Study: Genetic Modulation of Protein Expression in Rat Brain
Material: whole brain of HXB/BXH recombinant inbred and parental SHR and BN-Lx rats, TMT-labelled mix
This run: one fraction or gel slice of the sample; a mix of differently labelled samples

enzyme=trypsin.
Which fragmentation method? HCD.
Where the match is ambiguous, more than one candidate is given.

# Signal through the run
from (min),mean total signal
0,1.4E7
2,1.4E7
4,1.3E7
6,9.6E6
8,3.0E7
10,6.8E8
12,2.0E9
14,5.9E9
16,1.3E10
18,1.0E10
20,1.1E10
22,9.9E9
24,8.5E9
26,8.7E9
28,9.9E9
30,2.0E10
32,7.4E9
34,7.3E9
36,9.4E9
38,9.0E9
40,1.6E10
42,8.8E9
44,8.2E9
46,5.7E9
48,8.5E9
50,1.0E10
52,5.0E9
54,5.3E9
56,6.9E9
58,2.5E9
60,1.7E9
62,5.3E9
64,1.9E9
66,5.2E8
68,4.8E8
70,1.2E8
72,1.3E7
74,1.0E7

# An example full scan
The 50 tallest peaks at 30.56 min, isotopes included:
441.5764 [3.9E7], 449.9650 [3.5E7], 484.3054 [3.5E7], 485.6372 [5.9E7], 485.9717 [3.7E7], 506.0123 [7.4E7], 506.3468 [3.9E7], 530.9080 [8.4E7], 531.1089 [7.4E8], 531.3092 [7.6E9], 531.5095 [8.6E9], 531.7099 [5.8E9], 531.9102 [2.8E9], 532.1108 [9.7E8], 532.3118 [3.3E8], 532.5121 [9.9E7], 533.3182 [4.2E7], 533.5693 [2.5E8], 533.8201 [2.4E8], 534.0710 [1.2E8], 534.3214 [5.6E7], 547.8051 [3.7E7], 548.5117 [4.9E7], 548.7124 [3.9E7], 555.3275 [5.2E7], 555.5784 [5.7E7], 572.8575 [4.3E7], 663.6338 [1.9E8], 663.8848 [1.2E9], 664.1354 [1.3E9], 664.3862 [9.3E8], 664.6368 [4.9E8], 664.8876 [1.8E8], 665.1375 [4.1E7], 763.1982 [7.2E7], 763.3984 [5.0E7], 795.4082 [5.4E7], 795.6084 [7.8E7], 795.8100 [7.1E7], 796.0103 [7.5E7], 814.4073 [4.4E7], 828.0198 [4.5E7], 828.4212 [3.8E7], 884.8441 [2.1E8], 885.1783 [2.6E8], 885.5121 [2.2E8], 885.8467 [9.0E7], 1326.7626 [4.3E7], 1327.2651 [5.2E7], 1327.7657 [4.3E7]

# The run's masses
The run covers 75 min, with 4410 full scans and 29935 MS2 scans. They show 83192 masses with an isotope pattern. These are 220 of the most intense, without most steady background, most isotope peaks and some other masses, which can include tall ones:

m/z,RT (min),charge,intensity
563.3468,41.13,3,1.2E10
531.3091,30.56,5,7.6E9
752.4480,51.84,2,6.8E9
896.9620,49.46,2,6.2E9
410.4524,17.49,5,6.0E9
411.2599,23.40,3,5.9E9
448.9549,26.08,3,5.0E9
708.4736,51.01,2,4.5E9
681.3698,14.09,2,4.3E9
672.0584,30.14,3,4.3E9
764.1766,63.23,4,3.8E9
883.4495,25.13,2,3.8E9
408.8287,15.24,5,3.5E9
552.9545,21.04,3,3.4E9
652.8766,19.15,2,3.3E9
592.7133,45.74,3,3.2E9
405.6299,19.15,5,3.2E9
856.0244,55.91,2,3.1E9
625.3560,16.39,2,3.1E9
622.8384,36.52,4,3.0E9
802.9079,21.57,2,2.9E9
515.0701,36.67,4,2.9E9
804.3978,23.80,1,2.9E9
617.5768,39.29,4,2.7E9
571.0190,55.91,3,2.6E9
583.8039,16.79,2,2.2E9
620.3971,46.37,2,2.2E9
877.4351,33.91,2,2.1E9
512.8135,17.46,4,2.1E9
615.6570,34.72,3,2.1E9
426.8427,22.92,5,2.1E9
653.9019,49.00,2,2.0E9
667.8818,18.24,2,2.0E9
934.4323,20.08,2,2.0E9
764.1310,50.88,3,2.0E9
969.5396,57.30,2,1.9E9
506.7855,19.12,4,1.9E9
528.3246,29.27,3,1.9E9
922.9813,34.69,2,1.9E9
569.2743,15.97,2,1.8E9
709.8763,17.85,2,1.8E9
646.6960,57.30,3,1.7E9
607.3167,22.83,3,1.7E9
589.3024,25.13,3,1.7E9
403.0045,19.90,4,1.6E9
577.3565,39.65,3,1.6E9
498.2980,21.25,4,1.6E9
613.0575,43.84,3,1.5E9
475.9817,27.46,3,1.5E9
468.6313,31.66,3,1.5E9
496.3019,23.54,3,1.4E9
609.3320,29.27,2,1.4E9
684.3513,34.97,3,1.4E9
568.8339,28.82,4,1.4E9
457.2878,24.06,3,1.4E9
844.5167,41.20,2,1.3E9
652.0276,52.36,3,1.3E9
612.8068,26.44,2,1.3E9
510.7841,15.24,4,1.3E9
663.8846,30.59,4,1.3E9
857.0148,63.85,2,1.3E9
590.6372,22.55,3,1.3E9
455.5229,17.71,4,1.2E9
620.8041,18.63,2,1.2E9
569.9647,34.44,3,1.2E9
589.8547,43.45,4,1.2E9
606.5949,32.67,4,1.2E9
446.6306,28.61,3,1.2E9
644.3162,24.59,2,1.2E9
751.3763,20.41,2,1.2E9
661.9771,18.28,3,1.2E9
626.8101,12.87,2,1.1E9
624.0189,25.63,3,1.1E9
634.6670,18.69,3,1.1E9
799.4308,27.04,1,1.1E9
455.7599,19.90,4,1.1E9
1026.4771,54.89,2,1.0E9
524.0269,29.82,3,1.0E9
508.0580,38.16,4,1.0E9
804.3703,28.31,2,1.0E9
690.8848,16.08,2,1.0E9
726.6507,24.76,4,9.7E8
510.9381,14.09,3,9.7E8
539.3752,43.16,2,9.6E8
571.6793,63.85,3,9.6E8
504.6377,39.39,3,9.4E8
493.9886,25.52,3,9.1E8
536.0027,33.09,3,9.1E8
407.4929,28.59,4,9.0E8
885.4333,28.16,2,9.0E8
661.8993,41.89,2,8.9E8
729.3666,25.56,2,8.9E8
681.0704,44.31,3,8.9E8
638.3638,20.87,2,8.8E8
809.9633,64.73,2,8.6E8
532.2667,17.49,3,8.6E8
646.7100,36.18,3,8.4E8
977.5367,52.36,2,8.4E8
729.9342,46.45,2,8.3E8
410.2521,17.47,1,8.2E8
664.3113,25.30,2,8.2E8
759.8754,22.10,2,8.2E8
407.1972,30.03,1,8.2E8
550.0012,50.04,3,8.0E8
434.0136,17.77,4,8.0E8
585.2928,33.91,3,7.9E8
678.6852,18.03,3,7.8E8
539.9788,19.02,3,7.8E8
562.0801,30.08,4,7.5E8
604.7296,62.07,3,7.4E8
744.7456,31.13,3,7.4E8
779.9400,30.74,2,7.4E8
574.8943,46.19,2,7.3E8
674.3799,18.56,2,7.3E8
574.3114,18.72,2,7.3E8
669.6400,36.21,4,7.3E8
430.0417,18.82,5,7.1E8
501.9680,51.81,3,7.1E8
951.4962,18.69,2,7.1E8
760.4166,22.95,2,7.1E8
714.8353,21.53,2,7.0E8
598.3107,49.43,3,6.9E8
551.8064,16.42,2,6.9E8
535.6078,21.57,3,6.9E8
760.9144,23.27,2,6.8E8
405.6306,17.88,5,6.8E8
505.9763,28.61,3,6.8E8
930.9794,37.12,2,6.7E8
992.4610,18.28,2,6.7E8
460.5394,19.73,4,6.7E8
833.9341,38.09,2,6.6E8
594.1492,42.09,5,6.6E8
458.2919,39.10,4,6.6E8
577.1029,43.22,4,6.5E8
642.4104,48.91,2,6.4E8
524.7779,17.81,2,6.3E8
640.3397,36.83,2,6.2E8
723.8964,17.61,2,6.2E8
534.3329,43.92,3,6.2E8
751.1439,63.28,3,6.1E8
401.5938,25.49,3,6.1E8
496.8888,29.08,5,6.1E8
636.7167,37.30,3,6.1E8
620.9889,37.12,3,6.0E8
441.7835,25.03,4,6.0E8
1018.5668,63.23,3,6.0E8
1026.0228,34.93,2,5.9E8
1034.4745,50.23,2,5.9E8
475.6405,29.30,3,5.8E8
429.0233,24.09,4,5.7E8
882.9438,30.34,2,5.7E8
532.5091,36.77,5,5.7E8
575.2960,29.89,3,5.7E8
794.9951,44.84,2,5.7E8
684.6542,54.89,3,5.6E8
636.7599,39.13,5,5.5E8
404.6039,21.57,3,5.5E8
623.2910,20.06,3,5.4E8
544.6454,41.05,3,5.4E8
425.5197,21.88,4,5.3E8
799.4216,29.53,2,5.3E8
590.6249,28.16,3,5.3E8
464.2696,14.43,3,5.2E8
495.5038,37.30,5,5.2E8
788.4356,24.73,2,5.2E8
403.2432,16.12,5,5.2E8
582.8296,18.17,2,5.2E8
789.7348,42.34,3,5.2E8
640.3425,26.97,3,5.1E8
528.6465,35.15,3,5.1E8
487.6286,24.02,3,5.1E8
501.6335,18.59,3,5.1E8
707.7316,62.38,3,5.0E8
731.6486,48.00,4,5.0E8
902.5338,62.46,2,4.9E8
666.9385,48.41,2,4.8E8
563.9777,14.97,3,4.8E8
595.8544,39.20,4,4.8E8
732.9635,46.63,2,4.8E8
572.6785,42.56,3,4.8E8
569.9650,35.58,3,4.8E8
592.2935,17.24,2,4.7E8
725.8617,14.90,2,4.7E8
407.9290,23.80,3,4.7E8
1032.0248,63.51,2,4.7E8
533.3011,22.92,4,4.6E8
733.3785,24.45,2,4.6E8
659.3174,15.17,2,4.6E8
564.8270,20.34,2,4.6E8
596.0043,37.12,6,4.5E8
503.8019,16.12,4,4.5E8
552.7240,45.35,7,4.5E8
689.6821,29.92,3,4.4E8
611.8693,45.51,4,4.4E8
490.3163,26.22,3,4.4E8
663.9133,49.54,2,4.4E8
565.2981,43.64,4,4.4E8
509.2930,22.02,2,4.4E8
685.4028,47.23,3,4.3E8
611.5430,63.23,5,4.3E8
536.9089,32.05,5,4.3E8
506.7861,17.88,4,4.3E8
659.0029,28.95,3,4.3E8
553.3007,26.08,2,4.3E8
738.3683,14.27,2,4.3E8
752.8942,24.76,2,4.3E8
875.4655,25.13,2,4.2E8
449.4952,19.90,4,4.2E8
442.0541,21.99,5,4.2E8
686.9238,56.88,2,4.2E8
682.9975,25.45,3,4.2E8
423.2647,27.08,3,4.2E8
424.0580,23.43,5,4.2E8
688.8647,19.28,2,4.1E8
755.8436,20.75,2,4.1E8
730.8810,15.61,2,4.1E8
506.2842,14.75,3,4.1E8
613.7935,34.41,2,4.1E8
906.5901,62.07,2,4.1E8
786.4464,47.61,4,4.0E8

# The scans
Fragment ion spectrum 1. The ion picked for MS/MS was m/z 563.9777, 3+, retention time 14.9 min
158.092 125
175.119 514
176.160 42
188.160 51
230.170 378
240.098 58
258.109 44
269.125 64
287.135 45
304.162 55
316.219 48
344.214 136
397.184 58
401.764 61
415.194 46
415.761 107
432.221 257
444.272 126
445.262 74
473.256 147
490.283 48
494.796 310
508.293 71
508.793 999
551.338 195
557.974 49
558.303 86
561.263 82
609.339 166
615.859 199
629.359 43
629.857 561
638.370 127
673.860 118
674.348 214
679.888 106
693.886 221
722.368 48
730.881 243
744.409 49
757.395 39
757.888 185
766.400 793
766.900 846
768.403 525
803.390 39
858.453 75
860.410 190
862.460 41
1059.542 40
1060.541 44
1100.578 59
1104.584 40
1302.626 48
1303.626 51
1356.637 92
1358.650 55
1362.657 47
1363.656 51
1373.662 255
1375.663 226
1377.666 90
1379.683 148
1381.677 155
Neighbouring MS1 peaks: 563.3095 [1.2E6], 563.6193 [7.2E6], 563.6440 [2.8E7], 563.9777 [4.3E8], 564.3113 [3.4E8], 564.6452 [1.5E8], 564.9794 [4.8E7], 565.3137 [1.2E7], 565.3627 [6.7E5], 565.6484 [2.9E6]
Assignment: [TMT6plex]-NEK[TMT6plex]GEIEQER, almost certain, 99%
Protein: Plasma membrane calcium-transporting ATPase 2 (Atp2b2, P11506) (or a close relative)
Peak labels: y1 (175.119), y2 (304.162), y3 (432.221), y4 (561.263), y5 (674.348), y6 (803.390), y7 (860.410), y8 2+ (609.339), y9 2+ (673.860), b1 (344.214), b2 (473.256), b3 2+ (415.761), b4 2+ (444.272), b5 2+ (508.793), b7 2+ (629.857), b8 2+ (693.886), y1-NH3 (158.092), y2-NH3 (287.135), y3-NH3 (415.194), a1 (316.219), a2 (445.262), parent-H2O 3+ (557.974), parent-NH3 3+ (558.303), int(EQ-H2O) (240.098), int(EQ) (258.109), intact tag (230.170)

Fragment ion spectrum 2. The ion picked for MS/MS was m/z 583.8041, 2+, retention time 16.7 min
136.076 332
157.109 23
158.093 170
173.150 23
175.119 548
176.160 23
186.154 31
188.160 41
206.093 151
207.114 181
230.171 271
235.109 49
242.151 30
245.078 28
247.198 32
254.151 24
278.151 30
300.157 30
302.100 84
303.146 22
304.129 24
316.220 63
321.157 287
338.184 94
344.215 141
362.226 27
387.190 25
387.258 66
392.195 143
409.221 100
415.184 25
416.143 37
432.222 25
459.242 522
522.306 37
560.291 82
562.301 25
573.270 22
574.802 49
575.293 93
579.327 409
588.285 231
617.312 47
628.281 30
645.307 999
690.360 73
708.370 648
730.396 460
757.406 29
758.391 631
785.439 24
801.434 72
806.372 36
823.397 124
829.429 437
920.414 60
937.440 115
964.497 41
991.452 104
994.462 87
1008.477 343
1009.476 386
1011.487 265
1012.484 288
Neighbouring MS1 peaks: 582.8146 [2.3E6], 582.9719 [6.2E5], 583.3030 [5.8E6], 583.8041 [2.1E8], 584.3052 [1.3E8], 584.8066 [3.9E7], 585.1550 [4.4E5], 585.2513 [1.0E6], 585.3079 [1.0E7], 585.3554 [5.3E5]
Assignment: [TMT6plex]-NDEGIAYR, almost certain, 99%
Protein: Peroxiredoxin-2 (Prdx2, P35704)
Peak labels: y1 (175.119), y2 (338.184), y3 (409.221), y4 (522.306), y5 (579.327), y6 (708.370), y7 (823.397), b1 (344.215), b2 (459.242), b3 (588.285), b4 (645.307), b5 (758.391), b6 (829.429), y1-H2O (157.109), y1-NH3 (158.093), y2-NH3 (321.157), y3-NH3 (392.195), y5-NH3 (562.301), y6-H2O (690.360), y7-NH3 (806.372), b4-NH3 (628.281), a1 (316.220), a3 (560.291), a4 (617.312), a5 (730.396), a6 (801.434), parent-H2O 2+ (574.802), parent-NH3 2+ (575.293), int(AY-CO) (207.114), int(AY) (235.109), int(GIA) (242.151), int(DE) (245.078), int(EGI) (300.157), int(DEG) (302.100), int(DEGI) (415.184), immonium Y (136.076), intact tag (230.171)

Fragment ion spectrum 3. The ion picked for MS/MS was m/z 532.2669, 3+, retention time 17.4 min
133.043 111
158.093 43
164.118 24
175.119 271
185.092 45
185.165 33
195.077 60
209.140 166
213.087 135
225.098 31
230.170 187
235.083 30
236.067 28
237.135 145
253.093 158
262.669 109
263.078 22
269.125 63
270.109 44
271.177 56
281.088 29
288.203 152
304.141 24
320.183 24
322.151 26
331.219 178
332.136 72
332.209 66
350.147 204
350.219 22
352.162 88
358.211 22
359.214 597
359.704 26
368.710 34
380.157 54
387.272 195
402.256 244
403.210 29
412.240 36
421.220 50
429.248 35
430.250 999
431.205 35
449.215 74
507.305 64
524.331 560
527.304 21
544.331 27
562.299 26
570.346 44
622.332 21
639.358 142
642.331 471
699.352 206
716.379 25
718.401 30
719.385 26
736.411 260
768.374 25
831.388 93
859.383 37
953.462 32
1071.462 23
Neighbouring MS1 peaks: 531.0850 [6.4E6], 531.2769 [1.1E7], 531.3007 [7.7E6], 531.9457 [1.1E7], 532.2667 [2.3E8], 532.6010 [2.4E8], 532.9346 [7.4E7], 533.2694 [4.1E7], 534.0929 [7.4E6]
Assignment: [TMT6plex]-EAPDGC[Carbamidomethyl]PDHVLR, almost certain, 99%
Protein: Neurochondrin (Ncdn, O35095)
Peak labels: y1 (175.119), y2 (288.203), y3 (387.272), y4 (524.331), y4 2+ (262.669), y5 (639.358), y5 2+ (320.183), y6 (736.411), y6 2+ (368.710), y8 (953.462), b1 (359.214), b2 (430.250), b3 (527.304), b4 (642.331), b5 (699.352), b6 (859.383), b8 (1071.462), y1-NH3 (158.093), y2-NH3 (271.177), y4-NH3 (507.305), y5-NH3 (622.332), y6-H2O (718.401), y6-NH3 (719.385), y6-H2O 2+ (359.704), b2-H2O (412.240), a1 (331.219), a2 (402.256), a6 (831.388), int(PD-CO) (185.092), int(HV-CO) (209.140), int(PD) (213.087), int(DH-CO) (225.098), int(HV) (237.135), int(DH) (253.093), int(PDG) (270.109), int(PDH) (350.147), int(HVL) (350.219), int(DHV) (352.162), int(PDHV) (449.215), int(PDHVL) (562.299), immonium C(cam) (133.043), intact tag (230.170)

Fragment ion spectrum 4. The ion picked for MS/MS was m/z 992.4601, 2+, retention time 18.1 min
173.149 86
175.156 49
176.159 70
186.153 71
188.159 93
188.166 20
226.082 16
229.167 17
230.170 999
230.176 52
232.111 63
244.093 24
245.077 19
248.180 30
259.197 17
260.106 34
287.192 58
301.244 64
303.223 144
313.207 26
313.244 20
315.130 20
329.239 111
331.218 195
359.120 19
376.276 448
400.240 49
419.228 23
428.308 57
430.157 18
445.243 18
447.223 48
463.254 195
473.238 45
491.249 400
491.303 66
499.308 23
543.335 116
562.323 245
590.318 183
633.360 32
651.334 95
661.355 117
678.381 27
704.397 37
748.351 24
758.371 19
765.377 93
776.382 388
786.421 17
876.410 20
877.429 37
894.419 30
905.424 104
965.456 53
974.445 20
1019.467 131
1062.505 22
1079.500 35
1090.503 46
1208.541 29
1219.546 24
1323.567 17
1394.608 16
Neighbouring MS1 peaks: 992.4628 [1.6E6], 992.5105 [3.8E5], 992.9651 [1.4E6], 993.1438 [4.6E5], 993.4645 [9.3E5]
Assignment: [TMT6plex]-TC[Carbamidomethyl]VADENAENC[Carbamidomethyl]DK[TMT6plex], almost certain, 99%
Protein: Albumin (Alb, P02770)
Peak labels: y1 (376.276), y2 (491.303), y3 (651.334), y4 (765.377), y5 (894.419), y6 (965.456), y7 (1079.500), y8 (1208.541), y9 (1323.567), y10 (1394.608), b1 (331.218), b2 (491.249), b3 (590.318), b4 (661.355), b5 (776.382), b6 (905.424), b7 (1019.467), b8 (1090.503), b9 (1219.546), y4-NH3 (748.351), y5-H2O (876.410), b2-H2O (473.238), b5-H2O (758.371), a1 (303.223), a2 (463.254), a3 (562.323), a4 (633.360), a6 (877.429), a8 (1062.505), int(EN-H2O) (226.082), int(C[Carbamidomethyl]V-CO) (232.111), int(EN) (244.093), int(DE) (245.077), int(C[Carbamidomethyl]V) (260.106), int(ENA) (315.130), int(DEN) (359.120), int(ADEN) (430.157), intact tag (230.170)

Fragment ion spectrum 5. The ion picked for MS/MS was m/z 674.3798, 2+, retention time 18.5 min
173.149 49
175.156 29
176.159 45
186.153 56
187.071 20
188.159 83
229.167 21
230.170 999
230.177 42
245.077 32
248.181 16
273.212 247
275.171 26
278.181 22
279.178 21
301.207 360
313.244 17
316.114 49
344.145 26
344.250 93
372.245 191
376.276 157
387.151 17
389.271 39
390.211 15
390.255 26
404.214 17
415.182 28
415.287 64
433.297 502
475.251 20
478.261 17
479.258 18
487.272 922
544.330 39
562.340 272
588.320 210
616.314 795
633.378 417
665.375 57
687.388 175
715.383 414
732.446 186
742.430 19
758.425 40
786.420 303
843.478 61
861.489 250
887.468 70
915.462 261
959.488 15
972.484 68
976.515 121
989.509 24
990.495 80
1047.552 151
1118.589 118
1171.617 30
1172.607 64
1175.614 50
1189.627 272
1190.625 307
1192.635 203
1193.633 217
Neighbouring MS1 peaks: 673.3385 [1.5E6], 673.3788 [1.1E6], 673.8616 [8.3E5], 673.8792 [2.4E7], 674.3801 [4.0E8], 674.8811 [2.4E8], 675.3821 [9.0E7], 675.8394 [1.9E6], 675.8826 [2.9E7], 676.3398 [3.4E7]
Assignment: [TMT6plex]-AADEVAEGK[TMT6plex], almost certain, 99%
Protein: Fumarate hydratase, mitochondrial (Fh, P14408)
Peak labels: y1 (376.276), y2 (433.297), y3 (562.340), y4 (633.378), y5 (732.446), y6 (861.489), y7 (976.515), y8 (1047.552), b1 (301.207), b2 (372.245), b3 (487.272), b4 (616.314), b5 (715.383), b6 (786.420), b7 (915.462), b8 (972.484), y2-H2O (415.287), y3-H2O (544.330), y6-H2O (843.478), y7-NH3 (959.488), a1 (273.212), a2 (344.250), a4 (588.320), a5 (687.388), a6 (758.425), a7 (887.468), parent-H2O 2+ (665.375), int(AD) (187.071), int(DE) (245.077), int(ADE) (316.114), int(DEV) (344.145), int(ADEV) (415.182), intact tag (230.170)

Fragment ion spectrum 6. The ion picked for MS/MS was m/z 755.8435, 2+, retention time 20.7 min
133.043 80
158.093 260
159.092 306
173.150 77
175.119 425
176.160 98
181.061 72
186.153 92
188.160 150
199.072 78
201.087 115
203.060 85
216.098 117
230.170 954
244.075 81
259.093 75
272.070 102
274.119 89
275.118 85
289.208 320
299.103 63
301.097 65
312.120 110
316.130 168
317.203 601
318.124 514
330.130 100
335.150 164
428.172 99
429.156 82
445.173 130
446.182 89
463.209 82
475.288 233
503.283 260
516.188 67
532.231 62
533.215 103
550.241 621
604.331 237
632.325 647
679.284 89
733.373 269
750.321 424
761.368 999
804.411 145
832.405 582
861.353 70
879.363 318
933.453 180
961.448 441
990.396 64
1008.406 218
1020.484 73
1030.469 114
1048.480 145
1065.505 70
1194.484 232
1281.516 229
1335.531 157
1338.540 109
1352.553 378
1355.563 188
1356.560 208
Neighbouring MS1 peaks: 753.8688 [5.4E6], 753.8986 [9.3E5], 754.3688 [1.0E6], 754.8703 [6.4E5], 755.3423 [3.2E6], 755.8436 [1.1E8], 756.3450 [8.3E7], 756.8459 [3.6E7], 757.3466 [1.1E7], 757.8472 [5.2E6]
Assignment: [TMT6plex]-SWEEAESQC[Carbamidomethyl]R, almost certain, 99%
Protein: Brevican core protein (Bcan, P55068)
Peak labels: y1 (175.119), y2 (335.150), y3 (463.209), y4 (550.241), y5 (679.284), y6 (750.321), y7 (879.363), y8 (1008.406), y9 (1194.484), b1 (317.203), b2 (503.283), b3 (632.325), b4 (761.368), b5 (832.405), b6 (961.448), b7 (1048.480), y1-NH3 (158.093), y2-NH3 (318.124), y3-NH3 (446.182), y4-H2O (532.231), y4-NH3 (533.215), y7-H2O (861.353), y8-H2O (990.396), b7-H2O (1030.469), a1 (289.208), a2 (475.288), a3 (604.331), a4 (733.373), a5 (804.411), a6 (933.453), a7 (1020.484), int(EA) (201.087), int(SQ) (216.098), int(EE) (259.093), int(EEA-H2O) (312.120), int(WE) (316.130), int(EEA) (330.130), int(WEE) (445.173), immonium C(cam) (133.043), immonium W (159.092), intact tag (230.170)

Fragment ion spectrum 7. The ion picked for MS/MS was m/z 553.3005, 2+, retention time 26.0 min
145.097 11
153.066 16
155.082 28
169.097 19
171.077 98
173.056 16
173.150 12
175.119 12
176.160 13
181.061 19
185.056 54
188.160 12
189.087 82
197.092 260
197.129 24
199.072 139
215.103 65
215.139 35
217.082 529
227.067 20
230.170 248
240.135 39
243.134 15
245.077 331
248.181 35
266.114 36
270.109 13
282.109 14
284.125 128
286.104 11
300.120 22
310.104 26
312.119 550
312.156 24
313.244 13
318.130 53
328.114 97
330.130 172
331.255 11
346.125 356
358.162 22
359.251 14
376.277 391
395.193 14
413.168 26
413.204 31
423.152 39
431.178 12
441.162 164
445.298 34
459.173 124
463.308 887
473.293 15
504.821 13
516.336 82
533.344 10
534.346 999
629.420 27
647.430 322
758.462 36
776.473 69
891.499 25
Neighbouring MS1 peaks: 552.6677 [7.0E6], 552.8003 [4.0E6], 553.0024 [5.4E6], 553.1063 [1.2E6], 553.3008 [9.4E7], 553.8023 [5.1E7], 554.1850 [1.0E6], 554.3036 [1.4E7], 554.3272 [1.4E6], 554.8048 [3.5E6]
Assignment: [Acetyl]-ATDELASK[TMT6plex], almost certain, 99%
Protein: EF-hand domain-containing protein D2 (Efhd2, Q4FZY0)
Peak labels: y1 (376.277), y2 (463.308), y3 (534.346), y4 (647.430), y5 (776.473), y6 (891.499), b2 (215.103), b3 (330.130), b4 (459.173), y1-NH3 (359.251), y2-H2O (445.298), y3-H2O (516.336), y4-H2O (629.420), y5-H2O (758.462), b2-H2O (197.092), b3-H2O (312.119), b4-H2O (441.162), a4 (431.178), int(TD-CO) (189.087), int(TD-H2O) (199.072), int(EL-CO) (215.139), int(TD) (217.082), int(DE-H2O) (227.067), int(EL) (243.134), int(DE) (245.077), int(TDE-H2O) (328.114), int(TDE) (346.125), int(DEL) (358.162), intact tag (230.170)

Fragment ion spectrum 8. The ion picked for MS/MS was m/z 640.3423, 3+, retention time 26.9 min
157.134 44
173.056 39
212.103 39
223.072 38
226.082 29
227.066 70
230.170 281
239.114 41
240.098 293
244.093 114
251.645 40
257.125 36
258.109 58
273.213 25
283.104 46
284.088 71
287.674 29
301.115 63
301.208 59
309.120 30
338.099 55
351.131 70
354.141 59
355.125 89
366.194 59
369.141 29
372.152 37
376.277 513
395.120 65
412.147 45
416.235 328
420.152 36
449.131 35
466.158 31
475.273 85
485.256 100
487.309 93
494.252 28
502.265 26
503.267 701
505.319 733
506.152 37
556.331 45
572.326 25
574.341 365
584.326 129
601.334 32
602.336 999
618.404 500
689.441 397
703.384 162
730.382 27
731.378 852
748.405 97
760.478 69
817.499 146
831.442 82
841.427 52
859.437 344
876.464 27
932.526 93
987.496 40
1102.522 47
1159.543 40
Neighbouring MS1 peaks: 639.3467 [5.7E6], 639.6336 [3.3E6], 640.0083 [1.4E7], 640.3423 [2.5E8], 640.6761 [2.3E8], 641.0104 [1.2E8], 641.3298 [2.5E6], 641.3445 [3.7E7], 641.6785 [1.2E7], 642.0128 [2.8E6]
Assignment: [TMT6plex]-ADSVEQQDGAALEK[TMT6plex], almost certain, 99%
Protein: Microtubule-associated protein 1A (Map1a, P34926)
Peak labels: y1 (376.277), y2 (505.319), y3 (618.404), y4 (689.441), y5 (760.478), y6 (817.499), y7 (932.526), b1 (301.208), b2 (416.235), b3 (503.267), b4 (602.336), b5 (731.378), b6 (859.437), b7 (987.496), b8 (1102.522), b9 (1159.543), y2-H2O (487.309), b3-H2O (485.256), b4-H2O (584.326), b6-H2O (841.427), a1 (273.213), a3 (475.273), a4 (574.341), a5 (703.384), a6 (831.442), int(DG) (173.056), int(EQ-H2O) (240.098), int(QD) (244.093), int(QQ) (257.125), int(EQ) (258.109), int(QDG) (301.115), int(QQD) (372.152), intact tag (230.170)

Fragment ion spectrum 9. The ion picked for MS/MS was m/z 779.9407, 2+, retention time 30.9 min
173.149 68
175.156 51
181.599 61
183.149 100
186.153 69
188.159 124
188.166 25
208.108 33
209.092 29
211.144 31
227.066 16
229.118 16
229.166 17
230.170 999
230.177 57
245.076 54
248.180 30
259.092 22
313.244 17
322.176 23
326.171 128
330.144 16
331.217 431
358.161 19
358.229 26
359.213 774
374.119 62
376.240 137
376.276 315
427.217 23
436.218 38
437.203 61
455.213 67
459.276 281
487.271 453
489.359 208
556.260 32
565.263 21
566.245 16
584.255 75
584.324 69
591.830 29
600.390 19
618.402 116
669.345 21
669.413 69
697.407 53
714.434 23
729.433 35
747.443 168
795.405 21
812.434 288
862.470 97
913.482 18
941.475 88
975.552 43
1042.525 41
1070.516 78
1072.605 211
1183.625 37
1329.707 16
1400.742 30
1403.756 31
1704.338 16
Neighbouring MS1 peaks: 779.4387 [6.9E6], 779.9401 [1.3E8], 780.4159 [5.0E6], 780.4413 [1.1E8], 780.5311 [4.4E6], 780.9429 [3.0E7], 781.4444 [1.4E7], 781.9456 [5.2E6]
Assignment: [TMT6plex]-EQPLDEELK[TMT6plex], almost certain, 99%
Protein: Sodium/potassium-transporting ATPase subunit alpha-1 (Atp1a1, P06685)
Peak labels: y1 (376.276), y2 (489.359), y3 (618.402), y4 (747.443), y5 (862.470), y6 (975.552), y7 (1072.605), b1 (359.213), b2 (487.271), b3 (584.324), b4 (697.407), b5 (812.434), b6 (941.475), b7 (1070.516), y3-H2O (600.390), y4-H2O (729.433), y8-H2O 2+ (591.830), b5-NH3 (795.405), a1 (331.217), a2 (459.276), a4 (669.413), a6 (913.482), a7 (1042.525), int(PL-CO) (183.149), int(PL) (211.144), int(DE-H2O) (227.066), int(LD) (229.118), int(DE) (245.076), int(EE) (259.092), int(PLD) (326.171), int(LDE) (358.161), int(DEE) (374.119), int(PLDE) (455.213), int(PLDEE) (584.255), intact tag (230.170)

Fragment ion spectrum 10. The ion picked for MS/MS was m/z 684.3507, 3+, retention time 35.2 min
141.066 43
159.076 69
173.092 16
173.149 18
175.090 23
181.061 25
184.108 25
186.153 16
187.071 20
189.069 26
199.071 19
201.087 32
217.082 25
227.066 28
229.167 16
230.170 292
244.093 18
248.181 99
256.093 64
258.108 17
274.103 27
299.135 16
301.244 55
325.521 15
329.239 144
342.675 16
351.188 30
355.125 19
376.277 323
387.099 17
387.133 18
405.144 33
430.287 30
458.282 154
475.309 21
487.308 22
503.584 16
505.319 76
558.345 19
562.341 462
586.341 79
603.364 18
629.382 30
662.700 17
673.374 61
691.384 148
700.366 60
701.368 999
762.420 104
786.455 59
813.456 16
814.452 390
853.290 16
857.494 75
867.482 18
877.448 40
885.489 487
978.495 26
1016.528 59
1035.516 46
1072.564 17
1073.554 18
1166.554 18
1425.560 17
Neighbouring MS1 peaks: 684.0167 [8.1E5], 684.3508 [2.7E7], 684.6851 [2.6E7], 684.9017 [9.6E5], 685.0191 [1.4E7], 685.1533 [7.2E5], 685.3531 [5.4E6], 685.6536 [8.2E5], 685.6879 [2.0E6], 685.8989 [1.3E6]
Assignment: [TMT6plex]-VEQDLAMGTDAEGEK[TMT6plex], almost certain, 99%
Protein: Syntaxin-binding protein 1 (Stxbp1, P61765)
Peak labels: y1 (376.277), y2 (505.319), y3 (562.341), y4 (691.384), y5 (762.420), y6 (877.448), y7 (978.495), y8 (1035.516), y9 (1166.554), b1 (329.239), b2 (458.282), b3 (586.341), b4 (701.368), b5 (814.452), b6 (885.489), b7 (1016.528), b8 (1073.554), y2-H2O (487.308), y4-H2O (673.374), b6-H2O (867.482), a1 (301.244), a2 (430.287), a3 (558.345), a5 (786.455), a6 (857.494), int(GT-H2O) (141.066), int(GT) (159.076), int(AE-CO) (173.092), int(DA) (187.071), int(MG) (189.069), int(TD-H2O) (199.071), int(AE) (201.087), int(TD) (217.082), int(QD) (244.093), int(GTD-H2O) (256.093), int(EQ) (258.108), int(GTD) (274.103), int(MGTD) (405.144), intact tag (230.170)

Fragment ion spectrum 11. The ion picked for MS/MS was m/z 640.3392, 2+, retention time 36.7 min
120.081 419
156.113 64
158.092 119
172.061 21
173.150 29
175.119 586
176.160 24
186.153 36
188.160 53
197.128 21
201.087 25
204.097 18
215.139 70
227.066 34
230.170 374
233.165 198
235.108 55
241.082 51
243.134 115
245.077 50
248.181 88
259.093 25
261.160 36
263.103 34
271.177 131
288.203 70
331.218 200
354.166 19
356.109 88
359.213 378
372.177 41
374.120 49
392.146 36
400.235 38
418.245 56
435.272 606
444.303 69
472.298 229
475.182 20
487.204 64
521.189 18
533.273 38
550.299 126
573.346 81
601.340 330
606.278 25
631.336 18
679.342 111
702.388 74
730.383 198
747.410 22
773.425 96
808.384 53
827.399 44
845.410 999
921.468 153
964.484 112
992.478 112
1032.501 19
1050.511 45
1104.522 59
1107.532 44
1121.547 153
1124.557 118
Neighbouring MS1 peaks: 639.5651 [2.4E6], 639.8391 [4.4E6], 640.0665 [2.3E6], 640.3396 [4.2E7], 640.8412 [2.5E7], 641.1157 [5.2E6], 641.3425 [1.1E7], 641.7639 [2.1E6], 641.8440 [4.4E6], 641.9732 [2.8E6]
Assignment: [TMT6plex]-ELEEDFIR, almost certain, 99%
Protein: Coactosin-like protein (Cotl1, B0BNA5)
Peak labels: y1 (175.119), y2 (288.203), y3 (435.272), y4 (550.299), y5 (679.342), y6 (808.384), y7 (921.468), b1 (359.213), b2 (472.298), b3 (601.340), b4 (730.383), b5 (845.410), b6 (992.478), y1-NH3 (158.092), y2-NH3 (271.177), y3-NH3 (418.245), y4-NH3 (533.273), b5-H2O (827.399), a1 (331.218), a2 (444.303), a3 (573.346), a4 (702.388), a6 (964.484), parent-H2O 2+ (631.336), int(LE-CO) (215.139), int(ED-H2O) (227.066), int(FI-CO) (233.165), int(DF-CO) (235.108), int(EE-H2O) (241.082), int(LE) (243.134), int(ED) (245.077), int(EE) (259.093), int(FI) (261.160), int(DF) (263.103), int(LEE-H2O) (354.166), int(EED-H2O) (356.109), int(LEE) (372.177), int(EED) (374.120), int(EDF) (392.146), int(LEED) (487.204), int(EEDF) (521.189), immonium F (120.081), intact tag (230.170)

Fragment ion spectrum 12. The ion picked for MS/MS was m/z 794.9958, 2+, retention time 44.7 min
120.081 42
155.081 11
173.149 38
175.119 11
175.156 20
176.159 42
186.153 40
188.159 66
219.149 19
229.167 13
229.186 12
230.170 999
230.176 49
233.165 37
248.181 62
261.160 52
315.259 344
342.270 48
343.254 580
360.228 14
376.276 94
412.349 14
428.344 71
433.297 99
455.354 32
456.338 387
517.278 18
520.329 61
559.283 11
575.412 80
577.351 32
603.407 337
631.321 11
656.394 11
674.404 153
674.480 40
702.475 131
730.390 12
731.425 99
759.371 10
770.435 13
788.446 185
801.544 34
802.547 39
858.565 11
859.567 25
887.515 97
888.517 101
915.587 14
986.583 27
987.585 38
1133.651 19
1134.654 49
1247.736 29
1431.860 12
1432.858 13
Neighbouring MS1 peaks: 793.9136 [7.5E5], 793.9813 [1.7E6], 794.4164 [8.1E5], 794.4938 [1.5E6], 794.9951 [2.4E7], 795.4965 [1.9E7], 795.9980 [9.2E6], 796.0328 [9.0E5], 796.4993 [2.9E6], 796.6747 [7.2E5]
Assignment: [TMT6plex]-IIFVVGGPGSGK[TMT6plex], almost certain, 99%
Protein: Adenylate kinase isoenzyme 1 (Ak1, P39069)
Peak labels: y1 (376.276), y2 (433.297), y3 (520.329), y4 (577.351), y5 (674.404), y6 (731.425), y7 (788.446), y8 (887.515), y9 (986.583), y10 (1133.651), b1 (343.254), b2 (456.338), b3 (603.407), b4 (702.475), b5 (801.544), b6 (858.565), b7 (915.587), y5-H2O (656.394), y7-H2O (770.435), a1 (315.259), a2 (428.344), a3 (575.412), a4 (674.480), int(GP) (155.081), int(IF-CO) (233.165), int(IF) (261.160), int(IFV) (360.228), immonium F (120.081), intact tag (230.170), y8 iso1 (888.517)

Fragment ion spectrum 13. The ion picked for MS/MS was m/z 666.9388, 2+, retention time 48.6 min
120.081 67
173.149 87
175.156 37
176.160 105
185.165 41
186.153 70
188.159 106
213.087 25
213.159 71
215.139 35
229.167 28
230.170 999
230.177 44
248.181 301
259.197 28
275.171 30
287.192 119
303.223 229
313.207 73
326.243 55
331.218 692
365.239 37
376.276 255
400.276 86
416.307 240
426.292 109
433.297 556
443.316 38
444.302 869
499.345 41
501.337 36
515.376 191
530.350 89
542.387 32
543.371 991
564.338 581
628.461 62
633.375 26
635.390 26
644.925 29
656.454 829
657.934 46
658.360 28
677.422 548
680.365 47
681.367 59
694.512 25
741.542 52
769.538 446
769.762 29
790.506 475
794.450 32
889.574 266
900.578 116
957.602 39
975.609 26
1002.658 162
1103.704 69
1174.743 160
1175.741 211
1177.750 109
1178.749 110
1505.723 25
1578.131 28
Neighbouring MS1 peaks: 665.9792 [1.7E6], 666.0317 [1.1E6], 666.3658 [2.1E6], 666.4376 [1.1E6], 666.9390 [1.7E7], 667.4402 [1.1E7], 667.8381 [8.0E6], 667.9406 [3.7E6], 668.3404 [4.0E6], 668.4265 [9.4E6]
Assignment: [TMT6plex]-TLVLLMGK[TMT6plex], almost certain, 99%
Protein: Profilin-1 (Pfn1, P62963)
Peak labels: y1 (376.276), y2 (433.297), y3 (564.338), y4 (677.422), y5 (790.506), y6 (889.574), y7 (1002.658), b1 (331.218), b2 (444.302), b3 (543.371), b4 (656.454), b5 (769.538), b6 (900.578), b7 (957.602), b2-H2O (426.292), a1 (303.223), a2 (416.307), a3 (515.376), a4 (628.461), a5 (741.542), parent-H2O 2+ (657.934), int(LV-CO) (185.165), int(LV) (213.159), int(LVL) (326.243), intact tag (230.170)

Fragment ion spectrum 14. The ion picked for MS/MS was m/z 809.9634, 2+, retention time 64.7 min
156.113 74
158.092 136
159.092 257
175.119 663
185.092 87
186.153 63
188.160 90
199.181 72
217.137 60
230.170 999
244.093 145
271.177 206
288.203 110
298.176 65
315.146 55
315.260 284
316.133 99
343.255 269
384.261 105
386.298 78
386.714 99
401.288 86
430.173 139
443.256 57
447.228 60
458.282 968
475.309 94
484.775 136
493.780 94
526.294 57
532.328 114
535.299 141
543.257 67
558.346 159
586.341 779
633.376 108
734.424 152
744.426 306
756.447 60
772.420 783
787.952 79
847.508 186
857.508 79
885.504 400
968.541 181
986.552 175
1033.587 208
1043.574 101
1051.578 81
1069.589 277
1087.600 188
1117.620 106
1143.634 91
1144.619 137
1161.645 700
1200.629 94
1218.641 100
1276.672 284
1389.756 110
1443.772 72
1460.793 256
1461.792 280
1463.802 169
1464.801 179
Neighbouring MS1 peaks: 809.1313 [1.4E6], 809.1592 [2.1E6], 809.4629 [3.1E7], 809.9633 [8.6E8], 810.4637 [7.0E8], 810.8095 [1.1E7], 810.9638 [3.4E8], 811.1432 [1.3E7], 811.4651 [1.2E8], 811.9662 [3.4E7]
Assignment: [TMT6plex]-LDQWLTTMLLR, almost certain, 99%
Protein: Beta-soluble NSF attachment protein (Napb, P85969) (or a close relative)
Peak labels: y1 (175.119), y2 (288.203), y3 (401.288), y4 (532.328), y5 (633.376), y6 (734.424), y7 (847.508), y8 (1033.587), y9 (1161.645), y10 (1276.672), b1 (343.255), b2 (458.282), b3 (586.341), b4 (772.420), b5 (885.504), b6 (986.552), b7 (1087.600), b8 (1218.641), y1-NH3 (158.092), y2-NH3 (271.177), y3-NH3 (384.261), y9-H2O (1143.634), y9-NH3 (1144.619), b6-H2O (968.541), b7-H2O (1069.589), b8-H2O (1200.629), a1 (315.260), a3 (558.346), a4 (744.426), a5 (857.508), int(DQ) (244.093), int(QW) (315.146), int(DQW) (430.173), int(LTTM) (447.228), int(DQWL) (543.257), immonium W (159.092), intact tag (230.170)

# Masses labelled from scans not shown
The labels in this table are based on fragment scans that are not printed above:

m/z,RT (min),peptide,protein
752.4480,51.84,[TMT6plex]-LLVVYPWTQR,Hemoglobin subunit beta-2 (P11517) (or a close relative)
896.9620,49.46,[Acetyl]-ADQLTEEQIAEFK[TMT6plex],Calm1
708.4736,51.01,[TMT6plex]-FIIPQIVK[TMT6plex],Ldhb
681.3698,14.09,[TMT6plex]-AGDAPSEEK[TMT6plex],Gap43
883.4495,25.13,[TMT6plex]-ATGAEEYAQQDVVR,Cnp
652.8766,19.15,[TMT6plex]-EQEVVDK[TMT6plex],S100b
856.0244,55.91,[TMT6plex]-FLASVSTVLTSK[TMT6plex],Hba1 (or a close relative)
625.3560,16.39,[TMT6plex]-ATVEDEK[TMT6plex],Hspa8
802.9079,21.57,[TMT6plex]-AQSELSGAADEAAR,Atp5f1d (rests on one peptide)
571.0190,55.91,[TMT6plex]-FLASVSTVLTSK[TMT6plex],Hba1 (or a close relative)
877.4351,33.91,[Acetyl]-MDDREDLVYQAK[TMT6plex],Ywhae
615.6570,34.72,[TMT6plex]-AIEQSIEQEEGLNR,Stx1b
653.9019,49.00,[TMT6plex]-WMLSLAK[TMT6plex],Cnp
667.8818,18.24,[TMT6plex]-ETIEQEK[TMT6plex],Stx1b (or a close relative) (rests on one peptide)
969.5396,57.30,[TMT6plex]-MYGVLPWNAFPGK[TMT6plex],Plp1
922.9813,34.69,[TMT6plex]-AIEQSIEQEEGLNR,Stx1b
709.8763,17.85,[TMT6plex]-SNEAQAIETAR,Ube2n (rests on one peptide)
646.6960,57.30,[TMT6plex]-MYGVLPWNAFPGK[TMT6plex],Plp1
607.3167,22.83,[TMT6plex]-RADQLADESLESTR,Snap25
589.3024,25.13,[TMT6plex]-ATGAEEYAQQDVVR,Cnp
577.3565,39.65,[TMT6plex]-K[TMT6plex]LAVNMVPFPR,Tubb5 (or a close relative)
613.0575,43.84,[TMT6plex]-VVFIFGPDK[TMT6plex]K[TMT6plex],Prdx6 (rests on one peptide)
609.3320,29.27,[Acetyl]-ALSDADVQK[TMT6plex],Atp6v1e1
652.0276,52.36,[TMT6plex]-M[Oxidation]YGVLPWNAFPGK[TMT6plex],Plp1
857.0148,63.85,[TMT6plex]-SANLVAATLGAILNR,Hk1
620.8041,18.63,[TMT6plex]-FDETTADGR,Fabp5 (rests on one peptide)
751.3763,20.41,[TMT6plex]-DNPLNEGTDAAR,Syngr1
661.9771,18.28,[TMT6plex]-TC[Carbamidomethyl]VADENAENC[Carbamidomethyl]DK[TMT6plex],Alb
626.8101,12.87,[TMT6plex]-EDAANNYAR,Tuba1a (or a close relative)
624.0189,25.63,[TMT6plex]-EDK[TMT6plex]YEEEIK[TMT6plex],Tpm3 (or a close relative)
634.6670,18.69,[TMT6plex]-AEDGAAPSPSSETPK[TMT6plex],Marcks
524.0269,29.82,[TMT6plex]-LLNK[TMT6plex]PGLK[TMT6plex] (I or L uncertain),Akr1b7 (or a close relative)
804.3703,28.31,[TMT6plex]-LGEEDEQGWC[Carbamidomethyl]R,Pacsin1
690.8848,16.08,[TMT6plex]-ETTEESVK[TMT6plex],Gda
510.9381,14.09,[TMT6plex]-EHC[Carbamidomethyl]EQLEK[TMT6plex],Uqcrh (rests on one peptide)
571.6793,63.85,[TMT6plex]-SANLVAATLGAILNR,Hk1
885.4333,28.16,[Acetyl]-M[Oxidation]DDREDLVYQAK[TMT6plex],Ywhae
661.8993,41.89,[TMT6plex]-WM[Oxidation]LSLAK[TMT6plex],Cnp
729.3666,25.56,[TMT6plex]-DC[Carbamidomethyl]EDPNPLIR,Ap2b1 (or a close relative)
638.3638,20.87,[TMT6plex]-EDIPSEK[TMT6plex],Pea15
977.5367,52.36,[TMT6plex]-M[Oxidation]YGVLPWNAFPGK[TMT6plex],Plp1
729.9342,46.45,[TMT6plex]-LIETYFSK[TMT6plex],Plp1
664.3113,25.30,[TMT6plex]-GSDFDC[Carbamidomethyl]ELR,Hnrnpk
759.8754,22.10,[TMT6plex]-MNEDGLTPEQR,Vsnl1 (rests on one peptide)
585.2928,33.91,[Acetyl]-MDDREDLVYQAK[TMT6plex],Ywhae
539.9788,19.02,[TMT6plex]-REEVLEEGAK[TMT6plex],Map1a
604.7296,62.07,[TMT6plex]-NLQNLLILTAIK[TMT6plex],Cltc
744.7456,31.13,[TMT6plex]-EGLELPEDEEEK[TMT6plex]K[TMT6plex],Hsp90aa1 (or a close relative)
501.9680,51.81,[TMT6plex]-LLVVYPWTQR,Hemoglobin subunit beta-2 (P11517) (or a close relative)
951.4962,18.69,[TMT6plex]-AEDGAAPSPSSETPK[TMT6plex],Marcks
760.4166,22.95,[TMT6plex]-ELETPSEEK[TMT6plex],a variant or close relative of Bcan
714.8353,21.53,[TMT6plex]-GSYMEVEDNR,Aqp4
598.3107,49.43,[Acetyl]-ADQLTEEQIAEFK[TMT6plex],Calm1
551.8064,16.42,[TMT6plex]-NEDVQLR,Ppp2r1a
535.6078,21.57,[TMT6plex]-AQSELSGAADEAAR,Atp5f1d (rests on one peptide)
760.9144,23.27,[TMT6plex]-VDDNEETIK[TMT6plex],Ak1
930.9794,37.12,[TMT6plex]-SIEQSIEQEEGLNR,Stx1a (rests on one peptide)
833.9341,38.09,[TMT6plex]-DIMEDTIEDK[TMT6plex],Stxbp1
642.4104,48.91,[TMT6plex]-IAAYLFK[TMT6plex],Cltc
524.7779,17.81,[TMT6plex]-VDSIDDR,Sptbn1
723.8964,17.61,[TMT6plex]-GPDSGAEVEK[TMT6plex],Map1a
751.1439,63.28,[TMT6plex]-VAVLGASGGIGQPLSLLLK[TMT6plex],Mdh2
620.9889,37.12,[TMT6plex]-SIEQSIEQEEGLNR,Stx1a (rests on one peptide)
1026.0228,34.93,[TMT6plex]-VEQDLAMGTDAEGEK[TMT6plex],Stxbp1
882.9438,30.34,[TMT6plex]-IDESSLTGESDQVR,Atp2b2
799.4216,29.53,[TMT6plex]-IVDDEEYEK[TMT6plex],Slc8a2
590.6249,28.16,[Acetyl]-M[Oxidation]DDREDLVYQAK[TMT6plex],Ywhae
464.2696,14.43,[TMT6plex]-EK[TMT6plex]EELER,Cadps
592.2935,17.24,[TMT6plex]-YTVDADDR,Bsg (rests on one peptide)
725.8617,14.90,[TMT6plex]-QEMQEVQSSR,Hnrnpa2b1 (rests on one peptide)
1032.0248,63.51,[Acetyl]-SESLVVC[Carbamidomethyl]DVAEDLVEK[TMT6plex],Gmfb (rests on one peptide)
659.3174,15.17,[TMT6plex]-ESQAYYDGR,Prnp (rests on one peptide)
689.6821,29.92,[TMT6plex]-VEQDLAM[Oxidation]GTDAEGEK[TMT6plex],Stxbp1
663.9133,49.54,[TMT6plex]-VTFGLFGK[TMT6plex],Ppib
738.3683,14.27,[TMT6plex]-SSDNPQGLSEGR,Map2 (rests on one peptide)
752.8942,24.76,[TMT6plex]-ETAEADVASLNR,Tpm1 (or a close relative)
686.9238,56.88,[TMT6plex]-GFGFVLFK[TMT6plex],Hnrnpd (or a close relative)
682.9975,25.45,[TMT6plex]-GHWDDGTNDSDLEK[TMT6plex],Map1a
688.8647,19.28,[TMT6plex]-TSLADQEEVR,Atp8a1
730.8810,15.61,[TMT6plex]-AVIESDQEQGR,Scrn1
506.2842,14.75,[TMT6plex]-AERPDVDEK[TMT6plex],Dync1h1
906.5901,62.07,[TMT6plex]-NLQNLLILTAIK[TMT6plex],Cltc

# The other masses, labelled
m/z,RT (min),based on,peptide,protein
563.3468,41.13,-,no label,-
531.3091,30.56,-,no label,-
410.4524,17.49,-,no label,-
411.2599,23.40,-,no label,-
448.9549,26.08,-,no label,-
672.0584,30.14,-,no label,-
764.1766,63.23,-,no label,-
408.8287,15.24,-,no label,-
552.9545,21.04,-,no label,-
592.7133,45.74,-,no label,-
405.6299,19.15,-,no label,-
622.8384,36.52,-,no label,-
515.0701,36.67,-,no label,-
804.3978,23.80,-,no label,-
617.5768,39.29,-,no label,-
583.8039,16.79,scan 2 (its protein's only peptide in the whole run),[TMT6plex]-NDEGIAYR,Prdx2 (rests on one peptide)
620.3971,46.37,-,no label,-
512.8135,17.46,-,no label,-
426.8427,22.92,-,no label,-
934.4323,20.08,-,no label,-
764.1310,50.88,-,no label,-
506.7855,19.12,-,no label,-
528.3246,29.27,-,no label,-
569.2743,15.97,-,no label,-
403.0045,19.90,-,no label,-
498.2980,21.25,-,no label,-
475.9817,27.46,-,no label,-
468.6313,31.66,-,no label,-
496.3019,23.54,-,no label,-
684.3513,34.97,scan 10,[TMT6plex]-VEQDLAMGTDAEGEK[TMT6plex],Stxbp1
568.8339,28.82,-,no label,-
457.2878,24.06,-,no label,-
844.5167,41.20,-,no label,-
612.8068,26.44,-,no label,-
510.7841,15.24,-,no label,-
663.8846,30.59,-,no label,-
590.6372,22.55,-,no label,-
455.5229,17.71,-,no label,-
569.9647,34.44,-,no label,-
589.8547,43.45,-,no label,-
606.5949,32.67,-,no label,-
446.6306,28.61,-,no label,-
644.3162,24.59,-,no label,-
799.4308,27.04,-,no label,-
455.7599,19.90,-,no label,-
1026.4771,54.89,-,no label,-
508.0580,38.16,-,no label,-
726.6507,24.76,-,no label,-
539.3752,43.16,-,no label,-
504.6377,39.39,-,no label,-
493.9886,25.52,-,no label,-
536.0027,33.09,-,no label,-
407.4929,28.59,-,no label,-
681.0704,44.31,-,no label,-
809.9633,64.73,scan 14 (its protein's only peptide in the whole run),[TMT6plex]-LDQWLTTMLLR,Napb (or a close relative) (rests on one peptide)
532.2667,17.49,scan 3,[TMT6plex]-EAPDGC[Carbamidomethyl]PDHVLR,Ncdn
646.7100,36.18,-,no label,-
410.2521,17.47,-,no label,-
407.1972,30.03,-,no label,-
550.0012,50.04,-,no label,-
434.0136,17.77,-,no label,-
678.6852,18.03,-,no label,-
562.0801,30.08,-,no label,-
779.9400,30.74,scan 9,[TMT6plex]-EQPLDEELK[TMT6plex],Atp1a1
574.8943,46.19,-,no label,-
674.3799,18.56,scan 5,[TMT6plex]-AADEVAEGK[TMT6plex],Fh
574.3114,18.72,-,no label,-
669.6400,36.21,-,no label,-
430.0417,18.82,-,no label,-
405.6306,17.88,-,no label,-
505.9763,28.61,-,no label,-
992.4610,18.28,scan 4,[TMT6plex]-TC[Carbamidomethyl]VADENAENC[Carbamidomethyl]DK[TMT6plex],Alb
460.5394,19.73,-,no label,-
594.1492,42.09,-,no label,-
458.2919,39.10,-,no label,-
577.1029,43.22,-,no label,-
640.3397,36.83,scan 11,[TMT6plex]-ELEEDFIR,Cotl1
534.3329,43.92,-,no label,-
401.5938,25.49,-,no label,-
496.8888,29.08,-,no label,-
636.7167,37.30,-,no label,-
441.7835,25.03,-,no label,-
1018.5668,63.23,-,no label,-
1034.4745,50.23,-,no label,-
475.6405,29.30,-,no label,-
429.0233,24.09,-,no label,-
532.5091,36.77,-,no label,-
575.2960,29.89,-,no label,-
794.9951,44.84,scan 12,[TMT6plex]-IIFVVGGPGSGK[TMT6plex],Ak1
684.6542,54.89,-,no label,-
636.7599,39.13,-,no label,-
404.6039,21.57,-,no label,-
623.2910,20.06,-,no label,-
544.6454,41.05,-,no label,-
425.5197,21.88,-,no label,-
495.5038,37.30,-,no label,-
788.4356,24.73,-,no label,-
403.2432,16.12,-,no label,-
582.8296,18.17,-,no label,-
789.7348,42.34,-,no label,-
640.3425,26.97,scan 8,[TMT6plex]-ADSVEQQDGAALEK[TMT6plex],Map1a
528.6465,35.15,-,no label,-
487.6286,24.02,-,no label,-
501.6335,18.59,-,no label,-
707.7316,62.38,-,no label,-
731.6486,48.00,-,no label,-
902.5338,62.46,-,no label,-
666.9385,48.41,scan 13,[TMT6plex]-TLVLLMGK[TMT6plex],Pfn1
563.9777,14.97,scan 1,[TMT6plex]-NEK[TMT6plex]GEIEQER,Atp2b2 (or a close relative)
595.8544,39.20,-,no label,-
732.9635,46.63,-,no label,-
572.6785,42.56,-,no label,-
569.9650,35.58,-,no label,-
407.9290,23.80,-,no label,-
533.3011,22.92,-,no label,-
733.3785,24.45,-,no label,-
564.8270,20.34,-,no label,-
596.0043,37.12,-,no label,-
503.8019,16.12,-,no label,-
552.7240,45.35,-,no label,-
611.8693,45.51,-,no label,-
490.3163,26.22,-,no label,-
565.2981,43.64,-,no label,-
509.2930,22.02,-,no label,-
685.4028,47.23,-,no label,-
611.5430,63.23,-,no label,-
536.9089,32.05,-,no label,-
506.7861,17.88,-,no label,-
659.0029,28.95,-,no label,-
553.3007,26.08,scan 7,[Acetyl]-ATDELASK[TMT6plex],Efhd2
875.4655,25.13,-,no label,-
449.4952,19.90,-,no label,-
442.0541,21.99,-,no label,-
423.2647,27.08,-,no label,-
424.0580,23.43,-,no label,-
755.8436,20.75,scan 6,[TMT6plex]-SWEEAESQC[Carbamidomethyl]R,Bcan
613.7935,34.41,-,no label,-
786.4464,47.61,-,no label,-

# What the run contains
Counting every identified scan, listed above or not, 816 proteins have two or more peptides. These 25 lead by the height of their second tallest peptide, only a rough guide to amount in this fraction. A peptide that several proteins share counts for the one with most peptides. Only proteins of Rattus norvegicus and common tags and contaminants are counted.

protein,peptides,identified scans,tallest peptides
"2',3'-cyclic-nucleotide 3'-phosphodiesterase (Cnp, P13233)",5,24,3.8E9 2.0E9 3.1E8
"Myelin proteolipid protein (Plp1, P60203)",4,42,1.7E9 8.3E8 9.0E6
"Aquaporin-4 (Aqp4, P47863)",2,8,1.0E9 7.0E8
"Syntaxin-binding protein 1 (Stxbp1, P61765)",5,24,1.4E9 6.6E8 9.7E7
"Clathrin heavy chain 1 (Cltc, P11442)",12,17,7.4E8 6.4E8 5.9E7
"Microtubule-associated protein 1A (Map1a, P34926)",18,27,7.8E8 6.2E8 5.1E8
"Adenylate kinase isoenzyme 1 (Ak1, P39069)",2,4,6.8E8 5.7E8
"Plasma membrane calcium-transporting ATPase 2 (Atp2b2, P11506)",8,12,5.7E8 4.8E8 1.9E8
"Tubulin beta-5 chain (Tubb5, P69897)",7,21,1.6E9 4.2E8 3.8E7
"Brevican core protein (Bcan, P55068)",3,4,7.1E8 4.1E8 8.6E7
"Cytoplasmic dynein 1 heavy chain 1 (Dync1h1, P38650)",12,14,4.1E8 3.7E8 2.6E8
"Isoform 3 of Tropomyosin alpha-3 chain (Tpm3, Q63610-3) (or a close relative)",6,6,1.1E9 3.1E8 1.9E8
"Hexokinase-1 (Hk1, P05708)",3,5,9.6E8 3.1E8 8.8E7
"Rap1 GTPase-GDP dissociation stimulator 1 (Rap1gds1, A0A0G2K1D2)",2,4,3.4E8 3.1E8
"Spectrin beta chain (Sptbn1, A6JQC5)",12,15,6.3E8 2.9E8 2.1E8
"Heat shock cognate 71 kDa protein (Hspa8, P63018)",5,8,3.1E9 2.6E8 2.8E7
"Heat shock protein HSP 90-alpha (Hsp90aa1, P82995)",6,17,7.4E8 2.5E8 7.7E7
"EF-hand domain-containing protein D2 (Efhd2, Q4FZY0)",3,5,4.3E8 2.5E8 7.3E6
"Endoplasmin (Hsp90b1, Q66HD0)",4,4,3.2E8 2.5E8 1.0E8
"Spectrin beta chain, non-erythrocytic 2 (Sptbn2, Q9QWN8)",4,4,2.7E8 2.5E8 9.7E7
"Neuromodulin (Gap43, P07936)",8,12,4.3E9 2.4E8 1.8E8
"Dynactin subunit 1 (Dctn1, P28023)",5,6,2.5E8 2.4E8 8.1E6
"Microtubule-associated protein 1B (Map1b, P15205)",3,3,3.2E8 2.4E8 3.5E7
"Actin, cytoplasmic 2 (Actg1, P63259)",4,9,7.4E9 2.2E8 2.2E6
"Calmodulin-1 (Calm1, P0DP29)",2,25,6.2E9 2.1E8